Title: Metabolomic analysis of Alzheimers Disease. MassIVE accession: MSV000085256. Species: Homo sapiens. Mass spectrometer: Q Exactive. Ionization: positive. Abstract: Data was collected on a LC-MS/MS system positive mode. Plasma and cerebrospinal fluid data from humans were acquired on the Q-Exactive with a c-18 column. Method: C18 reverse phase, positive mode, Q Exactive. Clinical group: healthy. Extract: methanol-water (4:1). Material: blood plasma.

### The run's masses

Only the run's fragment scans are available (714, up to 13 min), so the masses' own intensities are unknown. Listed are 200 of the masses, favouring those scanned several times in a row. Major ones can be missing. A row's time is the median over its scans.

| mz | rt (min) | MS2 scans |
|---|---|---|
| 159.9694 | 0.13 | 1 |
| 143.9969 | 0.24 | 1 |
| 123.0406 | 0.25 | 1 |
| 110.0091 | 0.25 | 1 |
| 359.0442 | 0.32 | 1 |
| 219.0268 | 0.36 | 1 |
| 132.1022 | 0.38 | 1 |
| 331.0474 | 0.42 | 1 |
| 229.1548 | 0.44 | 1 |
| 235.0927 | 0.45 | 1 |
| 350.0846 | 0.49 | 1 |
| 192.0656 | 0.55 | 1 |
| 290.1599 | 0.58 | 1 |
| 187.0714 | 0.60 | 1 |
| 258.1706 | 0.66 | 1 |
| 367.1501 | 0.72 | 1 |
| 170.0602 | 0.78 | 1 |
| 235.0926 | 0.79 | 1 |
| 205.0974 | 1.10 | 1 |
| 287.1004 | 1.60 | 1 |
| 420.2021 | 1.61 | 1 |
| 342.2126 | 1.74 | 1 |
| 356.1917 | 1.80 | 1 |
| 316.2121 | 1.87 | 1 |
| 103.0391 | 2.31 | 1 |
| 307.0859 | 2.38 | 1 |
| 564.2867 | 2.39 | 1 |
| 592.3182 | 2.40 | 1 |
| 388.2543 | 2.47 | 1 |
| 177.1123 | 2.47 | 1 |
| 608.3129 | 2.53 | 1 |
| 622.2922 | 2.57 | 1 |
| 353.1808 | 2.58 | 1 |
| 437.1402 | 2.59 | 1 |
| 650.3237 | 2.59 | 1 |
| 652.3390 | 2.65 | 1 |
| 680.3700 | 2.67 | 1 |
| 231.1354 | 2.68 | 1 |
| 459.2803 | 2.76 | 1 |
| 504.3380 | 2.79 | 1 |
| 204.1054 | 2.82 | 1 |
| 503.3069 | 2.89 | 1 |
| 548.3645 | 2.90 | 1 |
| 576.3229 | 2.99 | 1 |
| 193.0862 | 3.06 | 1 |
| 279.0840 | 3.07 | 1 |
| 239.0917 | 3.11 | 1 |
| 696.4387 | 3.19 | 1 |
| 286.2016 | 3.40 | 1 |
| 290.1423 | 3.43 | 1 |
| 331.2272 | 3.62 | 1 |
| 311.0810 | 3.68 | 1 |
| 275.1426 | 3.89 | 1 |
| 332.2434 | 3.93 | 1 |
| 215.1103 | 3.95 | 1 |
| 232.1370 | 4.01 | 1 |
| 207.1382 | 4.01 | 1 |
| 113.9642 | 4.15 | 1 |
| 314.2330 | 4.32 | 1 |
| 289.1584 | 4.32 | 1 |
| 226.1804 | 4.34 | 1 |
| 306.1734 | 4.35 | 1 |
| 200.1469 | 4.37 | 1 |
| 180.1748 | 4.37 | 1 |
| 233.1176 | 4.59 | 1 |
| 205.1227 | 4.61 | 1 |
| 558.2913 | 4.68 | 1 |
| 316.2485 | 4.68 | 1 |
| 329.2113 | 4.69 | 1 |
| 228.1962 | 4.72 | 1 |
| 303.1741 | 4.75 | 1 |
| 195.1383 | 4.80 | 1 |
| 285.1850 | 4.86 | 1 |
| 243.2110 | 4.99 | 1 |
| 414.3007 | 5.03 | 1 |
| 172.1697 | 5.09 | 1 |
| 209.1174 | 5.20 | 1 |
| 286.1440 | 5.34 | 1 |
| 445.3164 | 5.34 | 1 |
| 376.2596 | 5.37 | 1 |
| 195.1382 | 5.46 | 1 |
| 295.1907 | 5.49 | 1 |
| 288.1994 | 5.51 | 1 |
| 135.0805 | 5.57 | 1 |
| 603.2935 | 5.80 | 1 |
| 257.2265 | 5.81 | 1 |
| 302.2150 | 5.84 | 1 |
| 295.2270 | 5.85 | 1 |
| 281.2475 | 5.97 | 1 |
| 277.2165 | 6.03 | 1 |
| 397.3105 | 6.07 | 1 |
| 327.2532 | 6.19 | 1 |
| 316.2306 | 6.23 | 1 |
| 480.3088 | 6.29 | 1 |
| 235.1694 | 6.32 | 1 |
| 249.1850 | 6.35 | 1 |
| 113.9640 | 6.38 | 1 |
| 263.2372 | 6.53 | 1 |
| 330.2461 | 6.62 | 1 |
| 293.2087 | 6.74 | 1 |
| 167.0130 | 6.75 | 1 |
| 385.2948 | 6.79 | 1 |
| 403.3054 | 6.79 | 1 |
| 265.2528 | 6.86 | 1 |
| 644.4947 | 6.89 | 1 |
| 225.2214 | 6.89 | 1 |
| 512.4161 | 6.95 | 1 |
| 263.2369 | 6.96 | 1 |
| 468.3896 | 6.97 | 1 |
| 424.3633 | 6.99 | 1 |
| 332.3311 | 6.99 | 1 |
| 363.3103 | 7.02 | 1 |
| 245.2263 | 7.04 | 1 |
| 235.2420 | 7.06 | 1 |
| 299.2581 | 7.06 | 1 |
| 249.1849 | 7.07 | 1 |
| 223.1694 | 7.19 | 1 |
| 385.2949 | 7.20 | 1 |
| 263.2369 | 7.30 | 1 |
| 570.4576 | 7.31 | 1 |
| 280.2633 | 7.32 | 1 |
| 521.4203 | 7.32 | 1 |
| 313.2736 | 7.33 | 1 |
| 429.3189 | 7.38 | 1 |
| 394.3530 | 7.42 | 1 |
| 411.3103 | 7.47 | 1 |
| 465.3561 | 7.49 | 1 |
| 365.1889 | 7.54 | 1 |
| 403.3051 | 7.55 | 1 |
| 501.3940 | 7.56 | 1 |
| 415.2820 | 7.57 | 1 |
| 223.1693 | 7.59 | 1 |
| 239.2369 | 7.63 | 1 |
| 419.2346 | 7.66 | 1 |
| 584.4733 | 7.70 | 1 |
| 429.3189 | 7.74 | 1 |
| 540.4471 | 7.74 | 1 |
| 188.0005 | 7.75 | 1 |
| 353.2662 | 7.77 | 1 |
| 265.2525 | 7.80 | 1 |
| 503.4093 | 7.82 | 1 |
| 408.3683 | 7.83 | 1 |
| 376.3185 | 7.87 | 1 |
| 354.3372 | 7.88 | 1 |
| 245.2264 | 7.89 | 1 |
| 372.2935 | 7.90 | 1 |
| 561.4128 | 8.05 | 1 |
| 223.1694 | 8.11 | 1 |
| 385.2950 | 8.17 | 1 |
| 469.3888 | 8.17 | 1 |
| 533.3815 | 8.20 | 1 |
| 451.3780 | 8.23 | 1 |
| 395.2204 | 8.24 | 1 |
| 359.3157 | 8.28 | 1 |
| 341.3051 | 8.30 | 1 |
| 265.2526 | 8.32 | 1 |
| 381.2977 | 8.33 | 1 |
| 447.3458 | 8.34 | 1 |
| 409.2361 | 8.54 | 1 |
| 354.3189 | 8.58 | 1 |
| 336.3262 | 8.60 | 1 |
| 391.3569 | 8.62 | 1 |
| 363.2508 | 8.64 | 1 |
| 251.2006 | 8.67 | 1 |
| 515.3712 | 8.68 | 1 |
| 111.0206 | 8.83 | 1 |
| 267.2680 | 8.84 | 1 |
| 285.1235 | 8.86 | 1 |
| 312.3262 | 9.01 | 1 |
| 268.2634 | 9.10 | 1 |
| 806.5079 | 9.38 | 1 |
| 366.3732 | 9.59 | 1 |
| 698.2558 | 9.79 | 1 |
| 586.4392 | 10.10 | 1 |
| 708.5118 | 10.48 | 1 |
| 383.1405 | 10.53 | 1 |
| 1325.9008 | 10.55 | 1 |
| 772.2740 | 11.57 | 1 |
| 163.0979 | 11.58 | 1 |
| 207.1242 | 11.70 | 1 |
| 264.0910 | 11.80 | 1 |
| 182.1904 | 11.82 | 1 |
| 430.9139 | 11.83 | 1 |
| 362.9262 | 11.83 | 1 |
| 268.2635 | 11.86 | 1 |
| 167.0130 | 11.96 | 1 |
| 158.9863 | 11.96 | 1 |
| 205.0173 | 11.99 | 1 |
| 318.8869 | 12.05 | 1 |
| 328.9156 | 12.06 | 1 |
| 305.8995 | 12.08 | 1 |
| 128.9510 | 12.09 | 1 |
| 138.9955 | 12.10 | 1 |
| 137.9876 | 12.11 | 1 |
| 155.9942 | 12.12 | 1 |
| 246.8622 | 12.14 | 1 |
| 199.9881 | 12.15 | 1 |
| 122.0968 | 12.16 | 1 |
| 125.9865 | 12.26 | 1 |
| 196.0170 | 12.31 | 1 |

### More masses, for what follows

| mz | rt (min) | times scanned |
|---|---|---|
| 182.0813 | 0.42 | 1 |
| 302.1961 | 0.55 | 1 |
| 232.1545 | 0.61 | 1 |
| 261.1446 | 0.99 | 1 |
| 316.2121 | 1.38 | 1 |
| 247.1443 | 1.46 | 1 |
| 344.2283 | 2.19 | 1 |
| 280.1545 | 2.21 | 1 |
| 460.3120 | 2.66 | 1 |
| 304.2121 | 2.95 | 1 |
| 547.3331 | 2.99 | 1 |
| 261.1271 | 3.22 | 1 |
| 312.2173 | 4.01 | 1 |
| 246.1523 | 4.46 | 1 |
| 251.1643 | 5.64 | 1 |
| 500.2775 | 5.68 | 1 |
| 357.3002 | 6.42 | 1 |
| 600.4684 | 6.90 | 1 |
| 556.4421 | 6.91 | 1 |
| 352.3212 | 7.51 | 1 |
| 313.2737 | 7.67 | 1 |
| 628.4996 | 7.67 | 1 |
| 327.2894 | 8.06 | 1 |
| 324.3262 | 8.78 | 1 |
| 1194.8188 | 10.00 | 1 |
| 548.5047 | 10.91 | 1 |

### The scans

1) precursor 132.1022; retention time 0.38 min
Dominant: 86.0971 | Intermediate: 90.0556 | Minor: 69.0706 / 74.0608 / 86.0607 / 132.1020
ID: Tentatively Leucine, CC(C)CC(N)C(=O)O or a related isomer (C6H13NO2, [M+H]+). Confidence 0.56.
Annotated peaks:
- 86.0971 C5H12N+ (CH2O2 lost)
- 90.0556 C3H8NO2+ (C3H6 lost)
- 132.1020 precursor

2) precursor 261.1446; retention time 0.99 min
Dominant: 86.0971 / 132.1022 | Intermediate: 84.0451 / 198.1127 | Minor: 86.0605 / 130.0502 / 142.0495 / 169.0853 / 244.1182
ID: Putatively gamma-Glutamylleucine (C11H20N2O5, [M+H]+): CC(C)CC(NC(=O)CCC(N)C(=O)O)C(=O)O Regioisomers cannot be ruled out by MS2.
Annotated peaks:
- 84.0451 C4H6NO+
- 86.0605 C4H8NO+
- 86.0971 C5H12N+
- 130.0502 C5H8NO3+
- 132.1022 C6H14NO2+
- 142.0495 C6H8NO3+
- 198.1127 C10H16NO3+ (CH5NO2 lost)
- 244.1182 C11H18NO5+ (NH3 lost)

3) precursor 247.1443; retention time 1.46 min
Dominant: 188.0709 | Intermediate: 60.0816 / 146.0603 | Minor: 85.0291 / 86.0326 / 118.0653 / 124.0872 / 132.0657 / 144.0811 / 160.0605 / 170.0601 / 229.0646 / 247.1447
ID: C14H18N2O2, seen as [M+H]+. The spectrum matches Hypaphorine, C[N+](C)(C)C(Cc1c[nH]c2ccccc12)C(=O)[O-] (MSI level 2). No standard was run, so an isomer is possible.
Annotated peaks:
- 60.0816 C3H10N+ protonated trimethylamine
- 118.0653 C8H8N+ from *c1c[nH]c2ccccc12
- 144.0811 C10H10N+
- 146.0603 C9H8NO+
- 170.0601 C11H8NO+
- 188.0709 C11H10NO2+ (C3H9N lost)
- 247.1447 precursor

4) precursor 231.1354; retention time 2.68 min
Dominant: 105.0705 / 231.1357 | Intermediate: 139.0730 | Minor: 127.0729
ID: [M+H]+ of C11H14N6; best candidate, uncertain: 2-N-[(2-methylphenyl)methyl]-1,3,5-triazine-2,4,6-triamine, Cc1ccccc1CNc1nc(N)nc(N)n1. Confidence 0.51. Likely class: Benzene and substituted derivatives.
Chance of each structure for C11H14N6 [M+H]+:
- 2-N-[(2-methylphenyl)methyl]-1,3,5-triazine-2,4,6-triamine, Cc1ccccc1CNc1nc(N)nc(N)n1 (0.51)
- 2-N-[(4-methylphenyl)methyl]-1,3,5-triazine-2,4,6-triamine, Cc1ccc(CNc2nc(N)nc(N)n2)cc1 (0.04)
- none of these (0.45)

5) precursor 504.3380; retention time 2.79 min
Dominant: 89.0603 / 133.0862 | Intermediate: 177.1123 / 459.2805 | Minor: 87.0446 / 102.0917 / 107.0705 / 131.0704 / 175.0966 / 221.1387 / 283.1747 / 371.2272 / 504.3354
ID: [M+NH4]+ of C22H46O11; best candidate, uncertain: CCOCCOCCOCCOCCOCCOCCOCCOCCOCCOCCO. Confidence 0.64.
Chance of each structure for C22H46O11 [M+NH4]+:
- CCOCCOCCOCCOCCOCCOCCOCCOCCOCCOCCO (0.64)
- OCCOCCOCCOCCOCCCCOCCOCCOCCOCCOCCO (0.03)
- none of these (0.33)
Annotated peaks:
- 87.0446 C4H7O2+
- 89.0603 C4H9O2+
- 133.0862 C6H13O3+
- 177.1123 C8H17O4+
- 221.1387 C10H21O5+
- 459.2805 C20H43O11+ (C2H7N lost)
- 504.3354 precursor

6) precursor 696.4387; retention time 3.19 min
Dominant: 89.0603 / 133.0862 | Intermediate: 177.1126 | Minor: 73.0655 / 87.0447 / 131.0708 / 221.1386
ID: [M+NH4]+ of C30H62O16, probably HO-PEG15-OH, OCCOCCOCCOCCOCCOCCOCCOCCOCCOCCOCCOCCOCCOCCOCCO. Confidence 0.89. Likely class: Organooxygen compounds.
Chance of each structure for C30H62O16 [M+NH4]+:
- HO-PEG15-OH, OCCOCCOCCOCCOCCOCCOCCOCCOCCOCCOCCOCCOCCOCCOCCO (0.89)
- none of these (0.11)
Annotated peaks:
- 87.0447 C4H7O2+
- 89.0603 C4H9O2+ from *CCOCCO
- 133.0862 C6H13O3+ from *CCOCCOCCO
- 177.1126 C8H17O4+ from *CCOCCOCCOCCO

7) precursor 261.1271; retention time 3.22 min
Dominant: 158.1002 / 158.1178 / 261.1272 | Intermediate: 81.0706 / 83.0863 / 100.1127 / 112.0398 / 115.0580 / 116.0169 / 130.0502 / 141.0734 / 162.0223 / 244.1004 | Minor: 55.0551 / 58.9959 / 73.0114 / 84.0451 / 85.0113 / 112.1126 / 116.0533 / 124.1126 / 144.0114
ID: Tentatively 2-[(2-pentyl-1,3-thiazolidine-4-carbonyl)amino]acetic acid, CCCCCC1NC(C(=O)NCC(=O)O)CS1 or a related isomer (C11H20N2O3S, [M+H]+). Confidence 0.66. Likely class: Carboxylic acids and derivatives.
Annotated peaks:
- 55.0551 C4H7+
- 58.9959 C2H3S+
- 73.0114 C3H5S+
- 81.0706 C6H9+
- 83.0863 C6H11+
- 84.0451 C4H6NO+
- 100.1127 C6H14N+
- 112.0398 C5H6NO2+
- 112.1126 C7H14N+
- 115.0580 C6H11S+
- 116.0169 C4H6NOS+
- 116.0533 C5H10NS+
- 130.0502 C5H8NO3+
- 141.0734 C8H13S+
- 144.0114 C5H6NO2S+
- 158.1002 C8H16NS+
- 158.1178 C8H16NO2+
- 162.0223 C5H8NO3S+ (C6H13N lost)
- 244.1004 C11H18NO3S+ (NH3 lost)
- 261.1272 precursor

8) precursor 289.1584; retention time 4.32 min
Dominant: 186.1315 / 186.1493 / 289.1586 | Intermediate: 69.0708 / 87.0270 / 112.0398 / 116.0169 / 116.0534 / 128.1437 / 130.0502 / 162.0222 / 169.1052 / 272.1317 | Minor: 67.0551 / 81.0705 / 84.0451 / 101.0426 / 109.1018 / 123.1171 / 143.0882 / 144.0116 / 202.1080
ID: Tentatively 2-[(2-heptyl-1,3-thiazolidine-4-carbonyl)amino]acetic acid, CCCCCCCC1NC(C(=O)NCC(=O)O)CS1 or a related isomer (C13H24N2O3S, [M+H]+). Confidence 0.63.
Annotated peaks:
- 67.0551 C5H7+
- 69.0708 C5H9+
- 81.0705 C6H9+
- 84.0451 C4H6NO+
- 87.0270 C4H7S+
- 101.0426 C5H9S+
- 109.1018 C8H13+
- 112.0398 C5H6NO2+
- 116.0169 C4H6NOS+
- 116.0534 C5H10NS+
- 123.1171 C9H15+
- 128.1437 C8H18N+
- 130.0502 C5H8NO3+
- 144.0116 C5H6NO2S+
- 162.0222 C5H8NO3S+
- 169.1052 C10H17S+
- 186.1315 C10H20NS+
- 186.1493 C10H20NO2+
- 272.1317 C13H22NO3S+ (NH3 lost)
- 289.1586 precursor

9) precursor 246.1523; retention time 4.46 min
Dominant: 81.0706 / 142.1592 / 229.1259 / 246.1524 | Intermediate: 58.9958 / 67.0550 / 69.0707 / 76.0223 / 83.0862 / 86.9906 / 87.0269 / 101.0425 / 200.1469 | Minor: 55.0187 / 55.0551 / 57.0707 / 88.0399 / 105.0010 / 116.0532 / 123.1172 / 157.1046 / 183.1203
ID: [M+H]+ of C12H23NO2S, probably 2-octyl-1,3-thiazolidine-4-carboxylic acid, CCCCCCCCC1NC(C(=O)O)CS1. Confidence 0.70. Likely class: Carboxylic acids and derivatives.
Chance of each structure for C12H23NO2S [M+H]+:
- 2-octyl-1,3-thiazolidine-4-carboxylic acid, CCCCCCCCC1NC(C(=O)O)CS1 (0.70)
- none of these (0.30)
Annotated peaks:
- 55.0187 C3H3O+
- 55.0551 C4H7+
- 57.0707 C4H9+ from *CCCC
- 58.9958 C2H3S+
- 67.0550 C5H7+
- 69.0707 C5H9+
- 76.0223 C2H6NS+
- 81.0706 C6H9+
- 83.0862 C6H11+
- 86.9906 C3H3OS+
- 87.0269 C4H7S+
- 88.0399 C3H6NO2+
- 101.0425 C5H9S+
- 105.0010 C3H5O2S+
- 116.0532 C5H10NS+
- 123.1172 C9H15+
- 142.1592 C9H20N+
- 157.1046 C9H17S+ (C3H7NO2 lost)
- 183.1203 C11H19S+ (CH5NO2 lost)
- 200.1469 C11H22NS+ (CH2O2 lost)
- 229.1259 C12H21O2S+ (NH3 lost)
- 246.1524 precursor

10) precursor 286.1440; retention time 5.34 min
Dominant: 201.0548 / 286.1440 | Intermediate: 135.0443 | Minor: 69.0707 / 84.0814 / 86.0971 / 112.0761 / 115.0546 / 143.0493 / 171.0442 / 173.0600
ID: [M+H]+, C17H19NO3, O=C(C=CC=Cc1ccc2c(c1)OCO2)N1CCCCC1, Piperine [level 2].
Annotated peaks:
- 69.0707 C5H9+
- 84.0814 C5H10N+ tetrahydropyridinium (piperidine type)
- 86.0971 C5H12N+ from *N1CCCCC1
- 112.0761 C6H10NO+ from *C(=O)N1CCCCC1
- 115.0546 C9H7+
- 135.0443 C8H7O2+
- 143.0493 C10H7O+
- 171.0442 C11H7O2+
- 173.0600 C11H9O2+ from *C=CC=Cc1ccc2c(c1)OCO2
- 201.0548 C12H9O3+ from *C(=O)C=CC=Cc1ccc2c(c1)OCO2
- 286.1440 precursor

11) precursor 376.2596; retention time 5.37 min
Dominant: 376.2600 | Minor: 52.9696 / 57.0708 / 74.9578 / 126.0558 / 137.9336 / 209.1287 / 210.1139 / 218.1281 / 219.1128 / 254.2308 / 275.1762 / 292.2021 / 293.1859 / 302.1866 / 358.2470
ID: [M+H]+ of C21H33N3O3, probably CC(C)(C)C(=O)Nc1cc(NC(=O)C(C)(C)C)cc(NC(=O)C(C)(C)C)c1. Confidence 0.74.
Chance of each structure for C21H33N3O3 [M+H]+:
- CC(C)(C)C(=O)Nc1cc(NC(=O)C(C)(C)C)cc(NC(=O)C(C)(C)C)c1 (0.74)
- none of these (0.26)
Annotated peaks:
- 57.0708 C4H9+ from *C(C)(C)C
- 126.0558 C6H8NO2+
- 209.1287 C11H17N2O2+
- 210.1139 C11H16NO3+
- 219.1128 C12H15N2O2+
- 275.1762 C16H23N2O2+ from *c1cc(NC(=O)C(C)(C)C)cc(NC(=O)C(C)(C)C)c1
- 292.2021 C16H26N3O2+ from *Nc1cc(NC(=O)C(C)(C)C)cc(NC(=O)C(C)(C)C)c1
- 302.1866 C17H24N3O2+ (C4H10O lost)
- 376.2600 precursor

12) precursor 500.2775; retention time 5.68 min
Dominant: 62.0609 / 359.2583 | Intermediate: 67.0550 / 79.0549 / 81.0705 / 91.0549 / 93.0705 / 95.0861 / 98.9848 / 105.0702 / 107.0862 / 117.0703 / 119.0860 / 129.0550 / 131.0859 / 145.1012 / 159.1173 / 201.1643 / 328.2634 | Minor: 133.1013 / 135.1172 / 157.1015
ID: Fragments are those of a lysophosphatidylethanolamine. Mass fits LPE 20:5, C25H42NO7P, as [M+H]+. The chain is known only by its carbons and double bonds.
Annotated peaks:
- 62.0609 C2H8NO+
- 67.0550 C5H7+
- 79.0549 C6H7+
- 81.0705 C6H9+
- 91.0549 C7H7+
- 93.0705 C7H9+
- 95.0861 C7H11+
- 98.9848 H4O4P+
- 105.0702 C8H9+
- 107.0862 C8H11+
- 117.0703 C9H9+
- 119.0860 C9H11+
- 129.0550 C6H9O3+
- 131.0859 C10H11+
- 133.1013 C10H13+
- 135.1172 C10H15+
- 145.1012 C11H13+
- 157.1015 C12H13+
- 159.1173 C12H15+
- 201.1643 C15H21+
- 359.2583 C23H35O3+

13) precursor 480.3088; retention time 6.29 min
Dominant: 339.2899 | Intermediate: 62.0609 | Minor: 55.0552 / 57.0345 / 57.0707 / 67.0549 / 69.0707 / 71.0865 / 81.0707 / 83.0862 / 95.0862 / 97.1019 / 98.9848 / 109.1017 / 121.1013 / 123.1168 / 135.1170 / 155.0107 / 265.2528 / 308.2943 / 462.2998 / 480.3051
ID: Lipid: LPE 18:1 (C23H46NO7P, [M+H]+). The chain is known only by its carbons and double bonds.
Annotated peaks:
- 62.0609 C2H8NO+
- 67.0549 C5H7+
- 69.0707 C5H9+
- 81.0707 C6H9+
- 83.0862 C6H11+
- 95.0862 C7H11+
- 97.1019 C7H13+
- 109.1017 C8H13+
- 121.1013 C9H13+
- 155.0107 C3H8O5P+
- 339.2899 C21H39O3+
- 480.3051 precursor

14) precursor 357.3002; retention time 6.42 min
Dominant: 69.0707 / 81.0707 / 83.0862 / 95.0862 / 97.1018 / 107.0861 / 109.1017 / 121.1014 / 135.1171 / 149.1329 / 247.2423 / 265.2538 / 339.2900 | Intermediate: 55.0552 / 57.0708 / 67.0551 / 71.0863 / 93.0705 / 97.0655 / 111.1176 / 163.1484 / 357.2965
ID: Tentatively the lipid MG 18:1 (C21H40O4, [M+H]+). Confidence 0.51.
Annotated peaks:
- 55.0552 C4H7+
- 57.0708 C4H9+
- 67.0551 C5H7+
- 69.0707 C5H9+
- 71.0863 C5H11+
- 81.0707 C6H9+
- 83.0862 C6H11+
- 93.0705 C7H9+
- 95.0862 C7H11+
- 97.0655 C6H9O+
- 97.1018 C7H13+
- 107.0861 C8H11+
- 109.1017 C8H13+
- 111.1176 C8H15+
- 121.1014 C9H13+
- 135.1171 C10H15+
- 149.1329 C11H17+
- 163.1484 C12H19+
- 247.2423 C18H31+
- 265.2538 C18H33O+ (C3H8O3 lost)
- 339.2900 C21H39O3+ (H2O lost)

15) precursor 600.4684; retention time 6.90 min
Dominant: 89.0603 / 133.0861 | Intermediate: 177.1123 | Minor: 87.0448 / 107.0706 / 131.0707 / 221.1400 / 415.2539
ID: [M+NH4]+ of C30H62O10; probably Polidocanol, CCCCCCCCCCCCOCCOCCOCCOCCOCCOCCOCCOCCOCCO or a near isomer. Confidence 0.86.
Annotated peaks:
- 87.0448 C4H7O2+
- 89.0603 C4H9O2+
- 133.0861 C6H13O3+
- 177.1123 C8H17O4+

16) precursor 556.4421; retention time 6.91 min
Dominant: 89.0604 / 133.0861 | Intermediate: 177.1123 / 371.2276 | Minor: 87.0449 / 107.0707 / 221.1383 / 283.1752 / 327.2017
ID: [M+NH4]+ of C28H58O9; probably Octaethylene glycol monododecyl ether, CCCCCCCCCCCCOCCOCCOCCOCCOCCOCCOCCOCCO or a near isomer. Confidence 0.74. Likely class: Organooxygen compounds.
Annotated peaks:
- 89.0604 C4H9O2+
- 133.0861 C6H13O3+
- 177.1123 C8H17O4+

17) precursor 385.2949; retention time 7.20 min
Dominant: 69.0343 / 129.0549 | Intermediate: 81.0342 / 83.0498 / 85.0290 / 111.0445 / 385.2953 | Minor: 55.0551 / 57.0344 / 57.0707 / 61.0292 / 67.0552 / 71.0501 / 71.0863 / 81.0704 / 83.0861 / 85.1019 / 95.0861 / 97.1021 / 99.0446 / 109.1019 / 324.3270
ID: Tentatively Span 40, CCCCCCCCCCCCCCCC(=O)OCC(O)C1OCC(O)C1O or a related isomer (C22H42O6, [M+H-H2O]+). Confidence 0.64.
Annotated peaks:
- 55.0551 C4H7+
- 57.0707 C4H9+
- 61.0292 C2H5O2+
- 69.0343 C4H5O+
- 71.0501 C4H7O+
- 71.0863 C5H11+
- 81.0342 C5H5O+
- 81.0704 C6H9+
- 83.0498 C5H7O+
- 83.0861 C6H11+
- 85.0290 C4H5O2+
- 85.1019 C6H13+
- 95.0861 C7H11+
- 99.0446 C5H7O2+
- 109.1019 C8H13+
- 111.0445 C6H7O2+
- 129.0549 C6H9O3+
- 385.2953 precursor

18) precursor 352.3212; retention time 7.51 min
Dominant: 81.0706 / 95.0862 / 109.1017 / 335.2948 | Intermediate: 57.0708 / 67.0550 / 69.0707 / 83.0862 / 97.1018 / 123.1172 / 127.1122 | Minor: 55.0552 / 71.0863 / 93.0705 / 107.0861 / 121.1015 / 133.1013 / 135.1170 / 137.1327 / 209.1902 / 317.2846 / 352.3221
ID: Tentatively the lipid FA 22:3 (C22H38O2, [M+NH4]+). Confidence 0.51.
Annotated peaks:
- 55.0552 C4H7+
- 57.0708 C4H9+
- 67.0550 C5H7+
- 69.0707 C5H9+
- 71.0863 C5H11+
- 81.0706 C6H9+
- 83.0862 C6H11+
- 93.0705 C7H9+
- 95.0862 C7H11+
- 97.1018 C7H13+
- 107.0861 C8H11+
- 109.1017 C8H13+
- 121.1015 C9H13+
- 123.1172 C9H15+
- 127.1122 C8H15O+
- 133.1013 C10H13+
- 135.1170 C10H15+
- 137.1327 C10H17+
- 209.1902 C14H25O+
- 317.2846 C22H37O+ (H2O + NH3 lost)
- 335.2948 C22H39O2+ (NH3 lost)
- 352.3221 precursor

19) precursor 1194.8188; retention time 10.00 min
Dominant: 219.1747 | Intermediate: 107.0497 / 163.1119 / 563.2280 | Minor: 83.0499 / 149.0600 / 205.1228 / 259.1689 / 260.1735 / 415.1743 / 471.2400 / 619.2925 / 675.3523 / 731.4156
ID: [M+NH4]+ of C73H108O12, probably Antioxidant 1010, CC(C)(C)c1cc(CCC(=O)OCC(COC(=O)CCc2cc(C(C)(C)C)c(O)c(C(C)(C)C)c2)(COC(=O)CCc2cc(C(C)(C)C)c(O)c(C(C)(C)C)c2)COC(=O)CCc2cc(C(C)(C)C)c(O)c(C(C)(C)C)c2)cc(C(C)(C)C)c1O. Confidence 0.84.
Chance of each structure for C73H108O12 [M+NH4]+:
- Antioxidant 1010, CC(C)(C)c1cc(CCC(=O)OCC(COC(=O)CCc2cc(C(C)(C)C)c(O)c(C(C)(C)C)c2)(COC(=O)CCc2cc(C(C)(C)C)c(O)c(C(C)(C)C)c2)COC(=O)CCc2cc(C(C)(C)C)c(O)c(C(C)(C)C)c2)cc(C(C)(C)C)c1O (0.84)
- none of these (0.16)
Annotated peaks:
- 83.0499 C5H7O+
- 107.0497 C7H7O+ hydroxybenzyl
- 149.0600 C9H9O2+
- 163.1119 C11H15O+
- 205.1228 C13H17O2+
- 219.1747 C15H23O+ from *Cc1cc(C(C)(C)C)c(O)c(C(C)(C)C)c1

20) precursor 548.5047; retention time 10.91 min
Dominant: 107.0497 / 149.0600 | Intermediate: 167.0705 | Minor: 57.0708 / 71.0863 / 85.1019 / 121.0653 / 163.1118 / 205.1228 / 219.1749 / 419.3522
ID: [M+NH4]+ of C35H62O3; probably Irganox 1076, CCCCCCCCCCCCCCCCCCOC(=O)CCc1cc(C(C)(C)C)c(O)c(C(C)(C)C)c1 or a near isomer. Confidence 0.83.
Annotated peaks:
- 57.0708 C4H9+
- 71.0863 C5H11+
- 85.1019 C6H13+
- 107.0497 C7H7O+
- 149.0600 C9H9O2+
- 163.1118 C11H15O+
- 167.0705 C9H11O3+
- 205.1228 C13H17O2+
- 219.1749 C15H23O+
- 419.3522 C27H47O3+

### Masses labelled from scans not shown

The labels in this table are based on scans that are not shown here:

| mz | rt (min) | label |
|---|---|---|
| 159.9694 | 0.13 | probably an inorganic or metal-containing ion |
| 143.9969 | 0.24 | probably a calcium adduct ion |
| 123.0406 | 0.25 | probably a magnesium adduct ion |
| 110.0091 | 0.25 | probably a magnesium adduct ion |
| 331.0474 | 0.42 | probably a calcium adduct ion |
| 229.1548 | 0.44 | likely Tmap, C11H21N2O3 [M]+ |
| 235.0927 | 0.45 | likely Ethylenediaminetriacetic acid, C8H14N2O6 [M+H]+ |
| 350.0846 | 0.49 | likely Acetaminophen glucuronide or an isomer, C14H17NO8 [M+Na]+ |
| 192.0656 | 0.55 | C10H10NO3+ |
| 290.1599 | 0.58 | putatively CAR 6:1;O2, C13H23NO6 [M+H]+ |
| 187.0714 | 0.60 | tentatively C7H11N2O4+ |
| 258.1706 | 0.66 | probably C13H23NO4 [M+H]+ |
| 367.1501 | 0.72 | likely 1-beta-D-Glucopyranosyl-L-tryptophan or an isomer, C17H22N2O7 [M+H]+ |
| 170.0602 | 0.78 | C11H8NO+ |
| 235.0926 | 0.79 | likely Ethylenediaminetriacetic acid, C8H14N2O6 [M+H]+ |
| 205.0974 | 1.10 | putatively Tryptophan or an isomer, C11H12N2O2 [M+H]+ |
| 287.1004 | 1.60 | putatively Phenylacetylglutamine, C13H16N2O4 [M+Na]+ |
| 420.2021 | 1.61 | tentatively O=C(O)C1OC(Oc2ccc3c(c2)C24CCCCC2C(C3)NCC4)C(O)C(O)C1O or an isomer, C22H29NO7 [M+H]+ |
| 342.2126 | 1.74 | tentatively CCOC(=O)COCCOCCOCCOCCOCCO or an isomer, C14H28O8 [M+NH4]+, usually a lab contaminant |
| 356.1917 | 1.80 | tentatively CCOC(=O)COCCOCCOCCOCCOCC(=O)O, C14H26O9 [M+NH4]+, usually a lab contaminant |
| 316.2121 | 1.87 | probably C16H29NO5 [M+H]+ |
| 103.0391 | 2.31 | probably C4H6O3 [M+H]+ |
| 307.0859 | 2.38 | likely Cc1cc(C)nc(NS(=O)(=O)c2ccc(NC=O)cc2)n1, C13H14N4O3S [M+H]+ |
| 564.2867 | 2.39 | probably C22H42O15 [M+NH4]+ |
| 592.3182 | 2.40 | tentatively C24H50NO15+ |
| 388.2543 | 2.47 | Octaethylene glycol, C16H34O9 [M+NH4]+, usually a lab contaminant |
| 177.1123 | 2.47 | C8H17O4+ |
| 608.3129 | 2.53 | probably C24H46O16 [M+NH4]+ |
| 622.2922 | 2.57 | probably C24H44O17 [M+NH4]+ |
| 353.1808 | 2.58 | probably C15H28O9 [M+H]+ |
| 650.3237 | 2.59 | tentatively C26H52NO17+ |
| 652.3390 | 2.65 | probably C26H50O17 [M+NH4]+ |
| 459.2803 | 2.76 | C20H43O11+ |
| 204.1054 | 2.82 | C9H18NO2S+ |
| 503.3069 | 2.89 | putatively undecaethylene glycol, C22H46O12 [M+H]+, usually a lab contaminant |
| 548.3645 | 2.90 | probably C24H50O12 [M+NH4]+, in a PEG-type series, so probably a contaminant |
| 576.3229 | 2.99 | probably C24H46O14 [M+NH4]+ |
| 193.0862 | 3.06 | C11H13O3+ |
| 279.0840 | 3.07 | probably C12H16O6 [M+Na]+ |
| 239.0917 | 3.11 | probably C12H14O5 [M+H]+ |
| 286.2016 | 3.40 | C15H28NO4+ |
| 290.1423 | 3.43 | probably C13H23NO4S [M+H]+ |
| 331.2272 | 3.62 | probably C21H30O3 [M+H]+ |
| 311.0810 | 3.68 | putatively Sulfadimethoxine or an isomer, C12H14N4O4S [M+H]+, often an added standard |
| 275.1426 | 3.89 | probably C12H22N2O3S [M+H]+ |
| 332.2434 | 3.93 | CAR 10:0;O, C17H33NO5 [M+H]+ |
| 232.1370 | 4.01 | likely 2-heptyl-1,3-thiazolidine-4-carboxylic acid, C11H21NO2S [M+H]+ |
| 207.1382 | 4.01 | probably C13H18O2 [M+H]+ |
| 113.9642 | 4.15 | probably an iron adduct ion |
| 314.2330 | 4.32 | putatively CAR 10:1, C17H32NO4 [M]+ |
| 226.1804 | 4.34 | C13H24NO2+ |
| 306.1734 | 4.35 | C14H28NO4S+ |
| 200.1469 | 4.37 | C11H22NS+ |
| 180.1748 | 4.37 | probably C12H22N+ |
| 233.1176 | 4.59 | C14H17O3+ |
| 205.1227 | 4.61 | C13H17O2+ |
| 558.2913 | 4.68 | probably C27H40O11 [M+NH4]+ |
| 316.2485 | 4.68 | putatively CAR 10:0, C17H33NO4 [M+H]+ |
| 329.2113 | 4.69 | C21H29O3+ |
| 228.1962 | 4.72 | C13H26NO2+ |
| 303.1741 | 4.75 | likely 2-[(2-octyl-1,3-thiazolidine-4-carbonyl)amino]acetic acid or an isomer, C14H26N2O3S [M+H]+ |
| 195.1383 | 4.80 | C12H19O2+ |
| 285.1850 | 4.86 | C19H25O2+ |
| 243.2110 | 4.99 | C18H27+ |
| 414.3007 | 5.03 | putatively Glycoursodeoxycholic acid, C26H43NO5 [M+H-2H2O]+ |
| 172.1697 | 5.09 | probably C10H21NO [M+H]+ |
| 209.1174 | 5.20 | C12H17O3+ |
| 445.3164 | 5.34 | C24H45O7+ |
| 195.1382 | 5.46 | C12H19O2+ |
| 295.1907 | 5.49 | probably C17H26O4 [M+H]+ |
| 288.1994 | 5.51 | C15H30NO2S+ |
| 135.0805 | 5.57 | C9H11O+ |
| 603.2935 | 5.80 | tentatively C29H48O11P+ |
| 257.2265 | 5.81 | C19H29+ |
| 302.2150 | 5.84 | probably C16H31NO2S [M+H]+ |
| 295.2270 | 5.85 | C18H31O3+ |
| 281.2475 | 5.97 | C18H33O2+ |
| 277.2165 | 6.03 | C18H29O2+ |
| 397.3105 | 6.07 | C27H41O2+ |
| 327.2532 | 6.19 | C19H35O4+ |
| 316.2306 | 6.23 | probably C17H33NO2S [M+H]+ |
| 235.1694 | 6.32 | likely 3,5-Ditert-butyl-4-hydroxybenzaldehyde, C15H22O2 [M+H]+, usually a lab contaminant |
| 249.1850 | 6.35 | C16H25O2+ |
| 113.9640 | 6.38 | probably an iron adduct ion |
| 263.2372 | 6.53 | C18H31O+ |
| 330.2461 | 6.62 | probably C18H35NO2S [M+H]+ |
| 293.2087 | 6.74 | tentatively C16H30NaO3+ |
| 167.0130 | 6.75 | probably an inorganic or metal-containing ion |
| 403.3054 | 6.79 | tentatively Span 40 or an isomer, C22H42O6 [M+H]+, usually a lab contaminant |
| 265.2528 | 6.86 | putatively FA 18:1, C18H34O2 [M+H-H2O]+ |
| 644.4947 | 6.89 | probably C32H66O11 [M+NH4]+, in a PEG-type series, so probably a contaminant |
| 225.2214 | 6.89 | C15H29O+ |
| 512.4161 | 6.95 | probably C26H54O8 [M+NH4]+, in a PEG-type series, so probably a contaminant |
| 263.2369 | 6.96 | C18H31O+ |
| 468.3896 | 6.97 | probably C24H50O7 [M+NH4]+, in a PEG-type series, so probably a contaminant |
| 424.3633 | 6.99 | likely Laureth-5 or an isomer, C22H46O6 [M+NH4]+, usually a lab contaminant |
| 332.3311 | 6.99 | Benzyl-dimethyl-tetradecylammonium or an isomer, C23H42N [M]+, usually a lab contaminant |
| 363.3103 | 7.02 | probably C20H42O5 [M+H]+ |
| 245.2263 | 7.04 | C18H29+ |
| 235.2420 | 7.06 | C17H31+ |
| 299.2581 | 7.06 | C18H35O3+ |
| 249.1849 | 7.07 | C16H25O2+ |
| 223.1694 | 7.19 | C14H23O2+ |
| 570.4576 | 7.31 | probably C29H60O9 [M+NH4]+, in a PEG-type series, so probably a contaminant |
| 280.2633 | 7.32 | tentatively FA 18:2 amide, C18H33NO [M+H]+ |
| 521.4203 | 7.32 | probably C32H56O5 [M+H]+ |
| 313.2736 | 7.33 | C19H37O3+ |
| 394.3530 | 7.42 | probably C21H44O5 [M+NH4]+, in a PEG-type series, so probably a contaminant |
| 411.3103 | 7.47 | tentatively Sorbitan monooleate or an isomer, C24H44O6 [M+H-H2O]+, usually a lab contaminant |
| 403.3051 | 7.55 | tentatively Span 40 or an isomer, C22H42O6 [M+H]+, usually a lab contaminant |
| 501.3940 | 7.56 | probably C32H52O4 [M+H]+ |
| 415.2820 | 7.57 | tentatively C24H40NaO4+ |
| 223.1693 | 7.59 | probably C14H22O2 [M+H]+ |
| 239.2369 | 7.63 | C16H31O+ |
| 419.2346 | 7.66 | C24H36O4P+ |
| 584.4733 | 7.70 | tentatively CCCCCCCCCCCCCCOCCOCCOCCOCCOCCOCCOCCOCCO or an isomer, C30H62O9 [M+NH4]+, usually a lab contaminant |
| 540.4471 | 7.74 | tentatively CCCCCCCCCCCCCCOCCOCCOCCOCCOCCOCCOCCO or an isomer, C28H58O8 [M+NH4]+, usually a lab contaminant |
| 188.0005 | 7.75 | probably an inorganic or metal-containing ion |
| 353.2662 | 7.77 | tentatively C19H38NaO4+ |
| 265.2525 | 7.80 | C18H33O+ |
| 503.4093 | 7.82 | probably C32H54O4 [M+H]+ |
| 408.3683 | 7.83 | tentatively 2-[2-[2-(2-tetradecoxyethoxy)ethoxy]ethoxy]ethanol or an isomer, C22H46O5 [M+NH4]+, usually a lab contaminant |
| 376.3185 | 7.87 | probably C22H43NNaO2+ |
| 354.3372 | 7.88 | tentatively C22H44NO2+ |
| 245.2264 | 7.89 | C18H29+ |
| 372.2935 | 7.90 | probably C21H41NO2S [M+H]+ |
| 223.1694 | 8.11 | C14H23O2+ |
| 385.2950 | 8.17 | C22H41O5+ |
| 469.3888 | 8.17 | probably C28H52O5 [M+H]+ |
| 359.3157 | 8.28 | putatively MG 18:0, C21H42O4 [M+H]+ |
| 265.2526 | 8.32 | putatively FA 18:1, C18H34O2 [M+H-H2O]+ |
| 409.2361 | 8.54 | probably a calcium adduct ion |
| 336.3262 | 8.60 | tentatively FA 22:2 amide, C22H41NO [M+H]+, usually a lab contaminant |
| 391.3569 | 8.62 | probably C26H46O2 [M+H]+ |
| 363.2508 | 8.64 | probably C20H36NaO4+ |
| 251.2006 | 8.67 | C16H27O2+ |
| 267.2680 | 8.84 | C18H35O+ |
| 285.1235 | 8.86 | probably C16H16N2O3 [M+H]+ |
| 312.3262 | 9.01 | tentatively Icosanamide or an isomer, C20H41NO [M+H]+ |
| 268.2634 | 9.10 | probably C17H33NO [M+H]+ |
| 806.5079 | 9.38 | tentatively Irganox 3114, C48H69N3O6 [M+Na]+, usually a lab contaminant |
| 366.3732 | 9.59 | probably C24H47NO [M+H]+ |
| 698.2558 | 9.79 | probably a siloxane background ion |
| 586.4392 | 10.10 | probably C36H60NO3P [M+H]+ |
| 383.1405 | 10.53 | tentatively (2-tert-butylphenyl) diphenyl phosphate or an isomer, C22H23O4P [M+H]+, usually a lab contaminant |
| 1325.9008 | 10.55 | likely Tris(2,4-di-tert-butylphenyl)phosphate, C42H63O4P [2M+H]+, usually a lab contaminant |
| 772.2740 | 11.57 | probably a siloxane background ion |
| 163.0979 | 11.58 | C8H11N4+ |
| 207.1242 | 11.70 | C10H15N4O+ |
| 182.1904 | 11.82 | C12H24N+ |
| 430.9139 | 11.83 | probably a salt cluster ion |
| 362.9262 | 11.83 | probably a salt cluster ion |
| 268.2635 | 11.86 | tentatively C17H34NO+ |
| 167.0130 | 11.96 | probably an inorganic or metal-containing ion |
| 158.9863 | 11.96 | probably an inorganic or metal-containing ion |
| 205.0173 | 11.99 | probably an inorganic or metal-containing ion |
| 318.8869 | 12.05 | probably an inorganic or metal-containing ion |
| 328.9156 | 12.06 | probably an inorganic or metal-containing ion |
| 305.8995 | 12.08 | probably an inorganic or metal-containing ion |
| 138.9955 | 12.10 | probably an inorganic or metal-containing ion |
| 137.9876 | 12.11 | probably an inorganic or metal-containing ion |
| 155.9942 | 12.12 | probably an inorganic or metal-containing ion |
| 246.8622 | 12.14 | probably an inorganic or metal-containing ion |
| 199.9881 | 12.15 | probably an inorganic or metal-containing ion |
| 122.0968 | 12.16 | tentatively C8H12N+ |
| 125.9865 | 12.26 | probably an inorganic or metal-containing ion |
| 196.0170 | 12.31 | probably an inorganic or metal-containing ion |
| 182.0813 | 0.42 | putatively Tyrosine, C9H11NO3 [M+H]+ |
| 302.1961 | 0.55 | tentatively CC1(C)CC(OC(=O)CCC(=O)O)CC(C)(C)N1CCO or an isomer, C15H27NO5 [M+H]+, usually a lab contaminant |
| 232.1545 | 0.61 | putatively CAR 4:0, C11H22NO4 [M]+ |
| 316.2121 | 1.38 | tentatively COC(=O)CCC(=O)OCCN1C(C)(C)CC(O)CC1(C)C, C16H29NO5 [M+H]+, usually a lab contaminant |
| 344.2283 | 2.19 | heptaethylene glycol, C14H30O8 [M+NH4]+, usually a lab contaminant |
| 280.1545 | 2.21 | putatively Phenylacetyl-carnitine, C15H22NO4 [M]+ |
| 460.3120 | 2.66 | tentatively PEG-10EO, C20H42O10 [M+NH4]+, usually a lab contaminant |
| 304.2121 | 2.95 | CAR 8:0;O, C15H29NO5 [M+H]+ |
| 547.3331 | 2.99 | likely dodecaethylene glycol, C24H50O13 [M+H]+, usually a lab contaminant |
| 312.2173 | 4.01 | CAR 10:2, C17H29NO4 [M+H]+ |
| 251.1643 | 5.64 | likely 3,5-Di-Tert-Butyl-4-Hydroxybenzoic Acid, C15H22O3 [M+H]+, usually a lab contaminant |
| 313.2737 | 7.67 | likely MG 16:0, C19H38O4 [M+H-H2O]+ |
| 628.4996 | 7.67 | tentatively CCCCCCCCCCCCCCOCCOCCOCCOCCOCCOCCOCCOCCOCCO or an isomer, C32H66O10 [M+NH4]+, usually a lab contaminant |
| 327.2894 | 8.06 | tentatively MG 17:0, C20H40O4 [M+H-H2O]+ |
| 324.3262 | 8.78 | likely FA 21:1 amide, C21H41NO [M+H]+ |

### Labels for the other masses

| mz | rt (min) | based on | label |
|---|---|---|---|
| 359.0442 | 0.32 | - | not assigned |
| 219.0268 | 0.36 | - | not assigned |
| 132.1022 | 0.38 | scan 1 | tentatively Leucine or an isomer, C6H13NO2 [M+H]+ |
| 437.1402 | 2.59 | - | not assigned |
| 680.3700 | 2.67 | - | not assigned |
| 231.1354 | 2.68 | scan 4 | tentatively 2-N-[(2-methylphenyl)methyl]-1,3,5-triazine-2,4,6-triamine, C11H14N6 [M+H]+ |
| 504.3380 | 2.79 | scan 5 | tentatively CCOCCOCCOCCOCCOCCOCCOCCOCCOCCOCCO, C22H46O11 [M+NH4]+, usually a lab contaminant |
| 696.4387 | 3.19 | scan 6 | likely HO-PEG15-OH, C30H62O16 [M+NH4]+, usually a lab contaminant |
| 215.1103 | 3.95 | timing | probably [M+H-NH3]+ of the molecule that gives 232.1370 (likely 2-heptyl-1,3-thiazolidine-4-carboxylic acid) |
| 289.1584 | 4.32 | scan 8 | tentatively 2-[(2-heptyl-1,3-thiazolidine-4-carbonyl)amino]acetic acid or an isomer, C13H24N2O3S [M+H]+ |
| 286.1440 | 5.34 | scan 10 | putatively Piperine, C17H19NO3 [M+H]+ |
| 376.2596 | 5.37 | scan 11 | likely CC(C)(C)C(=O)Nc1cc(NC(=O)C(C)(C)C)cc(NC(=O)C(C)(C)C)c1, C21H33N3O3 [M+H]+, usually a lab contaminant |
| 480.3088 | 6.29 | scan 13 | LPE 18:1, C23H46NO7P [M+H]+ |
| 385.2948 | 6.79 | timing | probably [M+H-H2O]+ of the molecule that gives 403.3054 (tentatively Span 40 or an isomer), usually a lab contaminant |
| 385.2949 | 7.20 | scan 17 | tentatively Span 40 or an isomer, C22H42O6 [M+H-H2O]+, usually a lab contaminant |
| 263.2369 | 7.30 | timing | probably [M+H-NH3]+ of the molecule that gives 280.2633 (tentatively FA 18:2 amide) |
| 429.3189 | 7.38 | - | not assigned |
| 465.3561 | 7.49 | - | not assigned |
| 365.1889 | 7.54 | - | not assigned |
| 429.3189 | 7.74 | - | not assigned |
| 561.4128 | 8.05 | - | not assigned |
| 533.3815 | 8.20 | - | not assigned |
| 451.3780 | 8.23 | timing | probably [M+H-H2O]+ of the molecule that gives 469.3888 (C28H52O5) |
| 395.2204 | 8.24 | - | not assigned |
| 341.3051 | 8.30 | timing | probably [M+H-H2O]+ of the molecule that gives 359.3157 (putatively MG 18:0) |
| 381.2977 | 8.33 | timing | probably [M+Na]+ of the molecule that gives 359.3157 (putatively MG 18:0) |
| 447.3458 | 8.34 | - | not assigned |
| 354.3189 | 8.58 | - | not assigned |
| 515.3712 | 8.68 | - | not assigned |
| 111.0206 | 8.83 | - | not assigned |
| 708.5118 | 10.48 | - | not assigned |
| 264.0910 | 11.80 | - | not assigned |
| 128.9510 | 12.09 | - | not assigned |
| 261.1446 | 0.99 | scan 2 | putatively gamma-Glutamylleucine or an isomer, C11H20N2O5 [M+H]+ |
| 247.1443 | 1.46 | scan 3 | putatively Hypaphorine, C14H18N2O2 [M+H]+ |
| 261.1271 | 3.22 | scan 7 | tentatively 2-[(2-pentyl-1,3-thiazolidine-4-carbonyl)amino]acetic acid or an isomer, C11H20N2O3S [M+H]+ |
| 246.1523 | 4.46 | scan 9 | likely 2-octyl-1,3-thiazolidine-4-carboxylic acid, C12H23NO2S [M+H]+ |
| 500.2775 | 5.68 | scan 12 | LPE 20:5, C25H42NO7P [M+H]+ |
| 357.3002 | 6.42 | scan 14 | tentatively MG 18:1, C21H40O4 [M+H]+ |
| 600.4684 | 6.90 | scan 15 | likely Polidocanol or an isomer, C30H62O10 [M+NH4]+, usually a lab contaminant |
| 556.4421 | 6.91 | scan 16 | likely Octaethylene glycol monododecyl ether or an isomer, C28H58O9 [M+NH4]+, usually a lab contaminant |
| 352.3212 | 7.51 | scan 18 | tentatively FA 22:3, C22H38O2 [M+NH4]+ |
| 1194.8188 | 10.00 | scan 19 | likely Antioxidant 1010, C73H108O12 [M+NH4]+, usually a lab contaminant |
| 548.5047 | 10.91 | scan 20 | likely Irganox 1076 or an isomer, C35H62O3 [M+NH4]+, usually a lab contaminant |

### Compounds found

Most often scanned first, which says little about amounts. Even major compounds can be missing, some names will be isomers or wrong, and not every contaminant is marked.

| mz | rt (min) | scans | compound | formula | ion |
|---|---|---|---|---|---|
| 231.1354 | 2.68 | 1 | tentatively 2-N-[(2-methylphenyl)methyl]-1,3,5-triazine-2,4,6-triamine | C11H14N6 | [M+H]+ |
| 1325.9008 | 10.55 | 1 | likely Tris(2,4-di-tert-butylphenyl)phosphate, usually a lab contaminant | C42H63O4P | [2M+H]+ |
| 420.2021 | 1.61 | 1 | tentatively O=C(O)C1OC(Oc2ccc3c(c2)C24CCCCC2C(C3)NCC4)C(O)C(O)C1O or an isomer | C22H29NO7 | [M+H]+ |
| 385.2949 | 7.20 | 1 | tentatively Span 40 or an isomer, usually a lab contaminant | C22H42O6 | [M+H-H2O]+ |
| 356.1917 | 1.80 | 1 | tentatively CCOC(=O)COCCOCCOCCOCCOCC(=O)O, usually a lab contaminant | C14H26O9 | [M+NH4]+ |
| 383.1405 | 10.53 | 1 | tentatively (2-tert-butylphenyl) diphenyl phosphate or an isomer, usually a lab contaminant | C22H23O4P | [M+H]+ |
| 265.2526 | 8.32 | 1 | putatively FA 18:1 | C18H34O2 | [M+H-H2O]+ |
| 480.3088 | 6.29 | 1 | LPE 18:1 | C23H46NO7P | [M+H]+ |
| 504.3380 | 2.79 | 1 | tentatively CCOCCOCCOCCOCCOCCOCCOCCOCCOCCOCCO, usually a lab contaminant | C22H46O11 | [M+NH4]+ |
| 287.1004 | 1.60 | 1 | putatively Phenylacetylglutamine | C13H16N2O4 | [M+Na]+ |
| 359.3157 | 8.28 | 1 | putatively MG 18:0 | C21H42O4 | [M+H]+ |
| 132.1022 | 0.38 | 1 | tentatively Leucine or an isomer | C6H13NO2 | [M+H]+ |
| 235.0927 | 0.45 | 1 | likely Ethylenediaminetriacetic acid | C8H14N2O6 | [M+H]+ |
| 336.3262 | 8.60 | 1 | tentatively FA 22:2 amide, usually a lab contaminant | C22H41NO | [M+H]+ |
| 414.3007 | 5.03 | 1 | putatively Glycoursodeoxycholic acid | C26H43NO5 | [M+H-2H2O]+ |
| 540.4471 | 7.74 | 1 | tentatively CCCCCCCCCCCCCCOCCOCCOCCOCCOCCOCCOCCO or an isomer, usually a lab contaminant | C28H58O8 | [M+NH4]+ |
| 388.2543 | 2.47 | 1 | Octaethylene glycol, usually a lab contaminant | C16H34O9 | [M+NH4]+ |
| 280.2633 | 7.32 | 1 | tentatively FA 18:2 amide | C18H33NO | [M+H]+ |
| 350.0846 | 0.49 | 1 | likely Acetaminophen glucuronide or an isomer | C14H17NO8 | [M+Na]+ |
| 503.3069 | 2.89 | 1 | putatively undecaethylene glycol, usually a lab contaminant | C22H46O12 | [M+H]+ |
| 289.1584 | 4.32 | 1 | tentatively 2-[(2-heptyl-1,3-thiazolidine-4-carbonyl)amino]acetic acid or an isomer | C13H24N2O3S | [M+H]+ |
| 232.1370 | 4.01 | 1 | likely 2-heptyl-1,3-thiazolidine-4-carboxylic acid | C11H21NO2S | [M+H]+ |
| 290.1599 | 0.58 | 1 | putatively CAR 6:1;O2 | C13H23NO6 | [M+H]+ |
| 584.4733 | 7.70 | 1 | tentatively CCCCCCCCCCCCCCOCCOCCOCCOCCOCCOCCOCCOCCO or an isomer, usually a lab contaminant | C30H62O9 | [M+NH4]+ |
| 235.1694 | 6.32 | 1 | likely 3,5-Ditert-butyl-4-hydroxybenzaldehyde, usually a lab contaminant | C15H22O2 | [M+H]+ |
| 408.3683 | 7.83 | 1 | tentatively 2-[2-[2-(2-tetradecoxyethoxy)ethoxy]ethoxy]ethanol or an isomer, usually a lab contaminant | C22H46O5 | [M+NH4]+ |
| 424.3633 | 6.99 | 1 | likely Laureth-5 or an isomer, usually a lab contaminant | C22H46O6 | [M+NH4]+ |
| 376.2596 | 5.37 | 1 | likely CC(C)(C)C(=O)Nc1cc(NC(=O)C(C)(C)C)cc(NC(=O)C(C)(C)C)c1, usually a lab contaminant | C21H33N3O3 | [M+H]+ |
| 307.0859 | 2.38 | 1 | likely Cc1cc(C)nc(NS(=O)(=O)c2ccc(NC=O)cc2)n1 | C13H14N4O3S | [M+H]+ |
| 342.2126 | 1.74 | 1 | tentatively CCOC(=O)COCCOCCOCCOCCOCCO or an isomer, usually a lab contaminant | C14H28O8 | [M+NH4]+ |
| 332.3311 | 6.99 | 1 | Benzyl-dimethyl-tetradecylammonium or an isomer, usually a lab contaminant | C23H42N | [M]+ |
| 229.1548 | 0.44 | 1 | likely Tmap | C11H21N2O3 | [M]+ |
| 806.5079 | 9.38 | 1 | tentatively Irganox 3114, usually a lab contaminant | C48H69N3O6 | [M+Na]+ |
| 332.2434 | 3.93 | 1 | CAR 10:0;O | C17H33NO5 | [M+H]+ |
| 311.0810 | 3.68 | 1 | putatively Sulfadimethoxine or an isomer, often an added standard | C12H14N4O4S | [M+H]+ |
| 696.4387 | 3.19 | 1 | likely HO-PEG15-OH, usually a lab contaminant | C30H62O16 | [M+NH4]+ |
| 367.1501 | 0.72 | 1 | likely 1-beta-D-Glucopyranosyl-L-tryptophan or an isomer | C17H22N2O7 | [M+H]+ |
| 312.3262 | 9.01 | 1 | tentatively Icosanamide or an isomer | C20H41NO | [M+H]+ |
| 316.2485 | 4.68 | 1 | putatively CAR 10:0 | C17H33NO4 | [M+H]+ |
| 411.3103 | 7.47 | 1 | tentatively Sorbitan monooleate or an isomer, usually a lab contaminant | C24H44O6 | [M+H-H2O]+ |
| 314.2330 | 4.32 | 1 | putatively CAR 10:1 | C17H32NO4 | [M]+ |
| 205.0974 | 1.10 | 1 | putatively Tryptophan or an isomer | C11H12N2O2 | [M+H]+ |
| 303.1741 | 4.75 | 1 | likely 2-[(2-octyl-1,3-thiazolidine-4-carbonyl)amino]acetic acid or an isomer | C14H26N2O3S | [M+H]+ |
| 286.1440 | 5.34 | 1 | putatively Piperine | C17H19NO3 | [M+H]+ |
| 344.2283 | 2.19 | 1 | heptaethylene glycol, usually a lab contaminant | C14H30O8 | [M+NH4]+ |
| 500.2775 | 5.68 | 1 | LPE 20:5 | C25H42NO7P | [M+H]+ |
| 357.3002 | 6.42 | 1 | tentatively MG 18:1 | C21H40O4 | [M+H]+ |
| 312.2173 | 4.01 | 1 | CAR 10:2 | C17H29NO4 | [M+H]+ |
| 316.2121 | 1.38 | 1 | tentatively COC(=O)CCC(=O)OCCN1C(C)(C)CC(O)CC1(C)C, usually a lab contaminant | C16H29NO5 | [M+H]+ |
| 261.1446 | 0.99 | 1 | putatively gamma-Glutamylleucine or an isomer | C11H20N2O5 | [M+H]+ |
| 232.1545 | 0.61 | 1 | putatively CAR 4:0 | C11H22NO4 | [M]+ |
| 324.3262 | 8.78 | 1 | likely FA 21:1 amide | C21H41NO | [M+H]+ |
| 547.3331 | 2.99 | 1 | likely dodecaethylene glycol, usually a lab contaminant | C24H50O13 | [M+H]+ |
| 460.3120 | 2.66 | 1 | tentatively PEG-10EO, usually a lab contaminant | C20H42O10 | [M+NH4]+ |
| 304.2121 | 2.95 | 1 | CAR 8:0;O | C15H29NO5 | [M+H]+ |
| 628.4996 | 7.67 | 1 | tentatively CCCCCCCCCCCCCCOCCOCCOCCOCCOCCOCCOCCOCCOCCO or an isomer, usually a lab contaminant | C32H66O10 | [M+NH4]+ |
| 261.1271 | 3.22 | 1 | tentatively 2-[(2-pentyl-1,3-thiazolidine-4-carbonyl)amino]acetic acid or an isomer | C11H20N2O3S | [M+H]+ |
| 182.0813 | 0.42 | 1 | putatively Tyrosine | C9H11NO3 | [M+H]+ |
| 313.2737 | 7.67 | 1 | likely MG 16:0 | C19H38O4 | [M+H-H2O]+ |
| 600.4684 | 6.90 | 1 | likely Polidocanol or an isomer, usually a lab contaminant | C30H62O10 | [M+NH4]+ |
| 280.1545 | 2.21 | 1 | putatively Phenylacetyl-carnitine | C15H22NO4 | [M]+ |
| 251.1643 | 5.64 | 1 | likely 3,5-Di-Tert-Butyl-4-Hydroxybenzoic Acid, usually a lab contaminant | C15H22O3 | [M+H]+ |
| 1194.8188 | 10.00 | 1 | likely Antioxidant 1010, usually a lab contaminant | C73H108O12 | [M+NH4]+ |
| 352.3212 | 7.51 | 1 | tentatively FA 22:3 | C22H38O2 | [M+NH4]+ |
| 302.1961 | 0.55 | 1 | tentatively CC1(C)CC(OC(=O)CCC(=O)O)CC(C)(C)N1CCO or an isomer, usually a lab contaminant | C15H27NO5 | [M+H]+ |
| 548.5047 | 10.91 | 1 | likely Irganox 1076 or an isomer, usually a lab contaminant | C35H62O3 | [M+NH4]+ |
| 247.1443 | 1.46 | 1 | putatively Hypaphorine | C14H18N2O2 | [M+H]+ |
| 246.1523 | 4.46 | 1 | likely 2-octyl-1,3-thiazolidine-4-carboxylic acid | C12H23NO2S | [M+H]+ |
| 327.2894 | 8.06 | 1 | tentatively MG 17:0 | C20H40O4 | [M+H-H2O]+ |
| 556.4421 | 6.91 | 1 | likely Octaethylene glycol monododecyl ether or an isomer, usually a lab contaminant | C28H58O9 | [M+NH4]+ |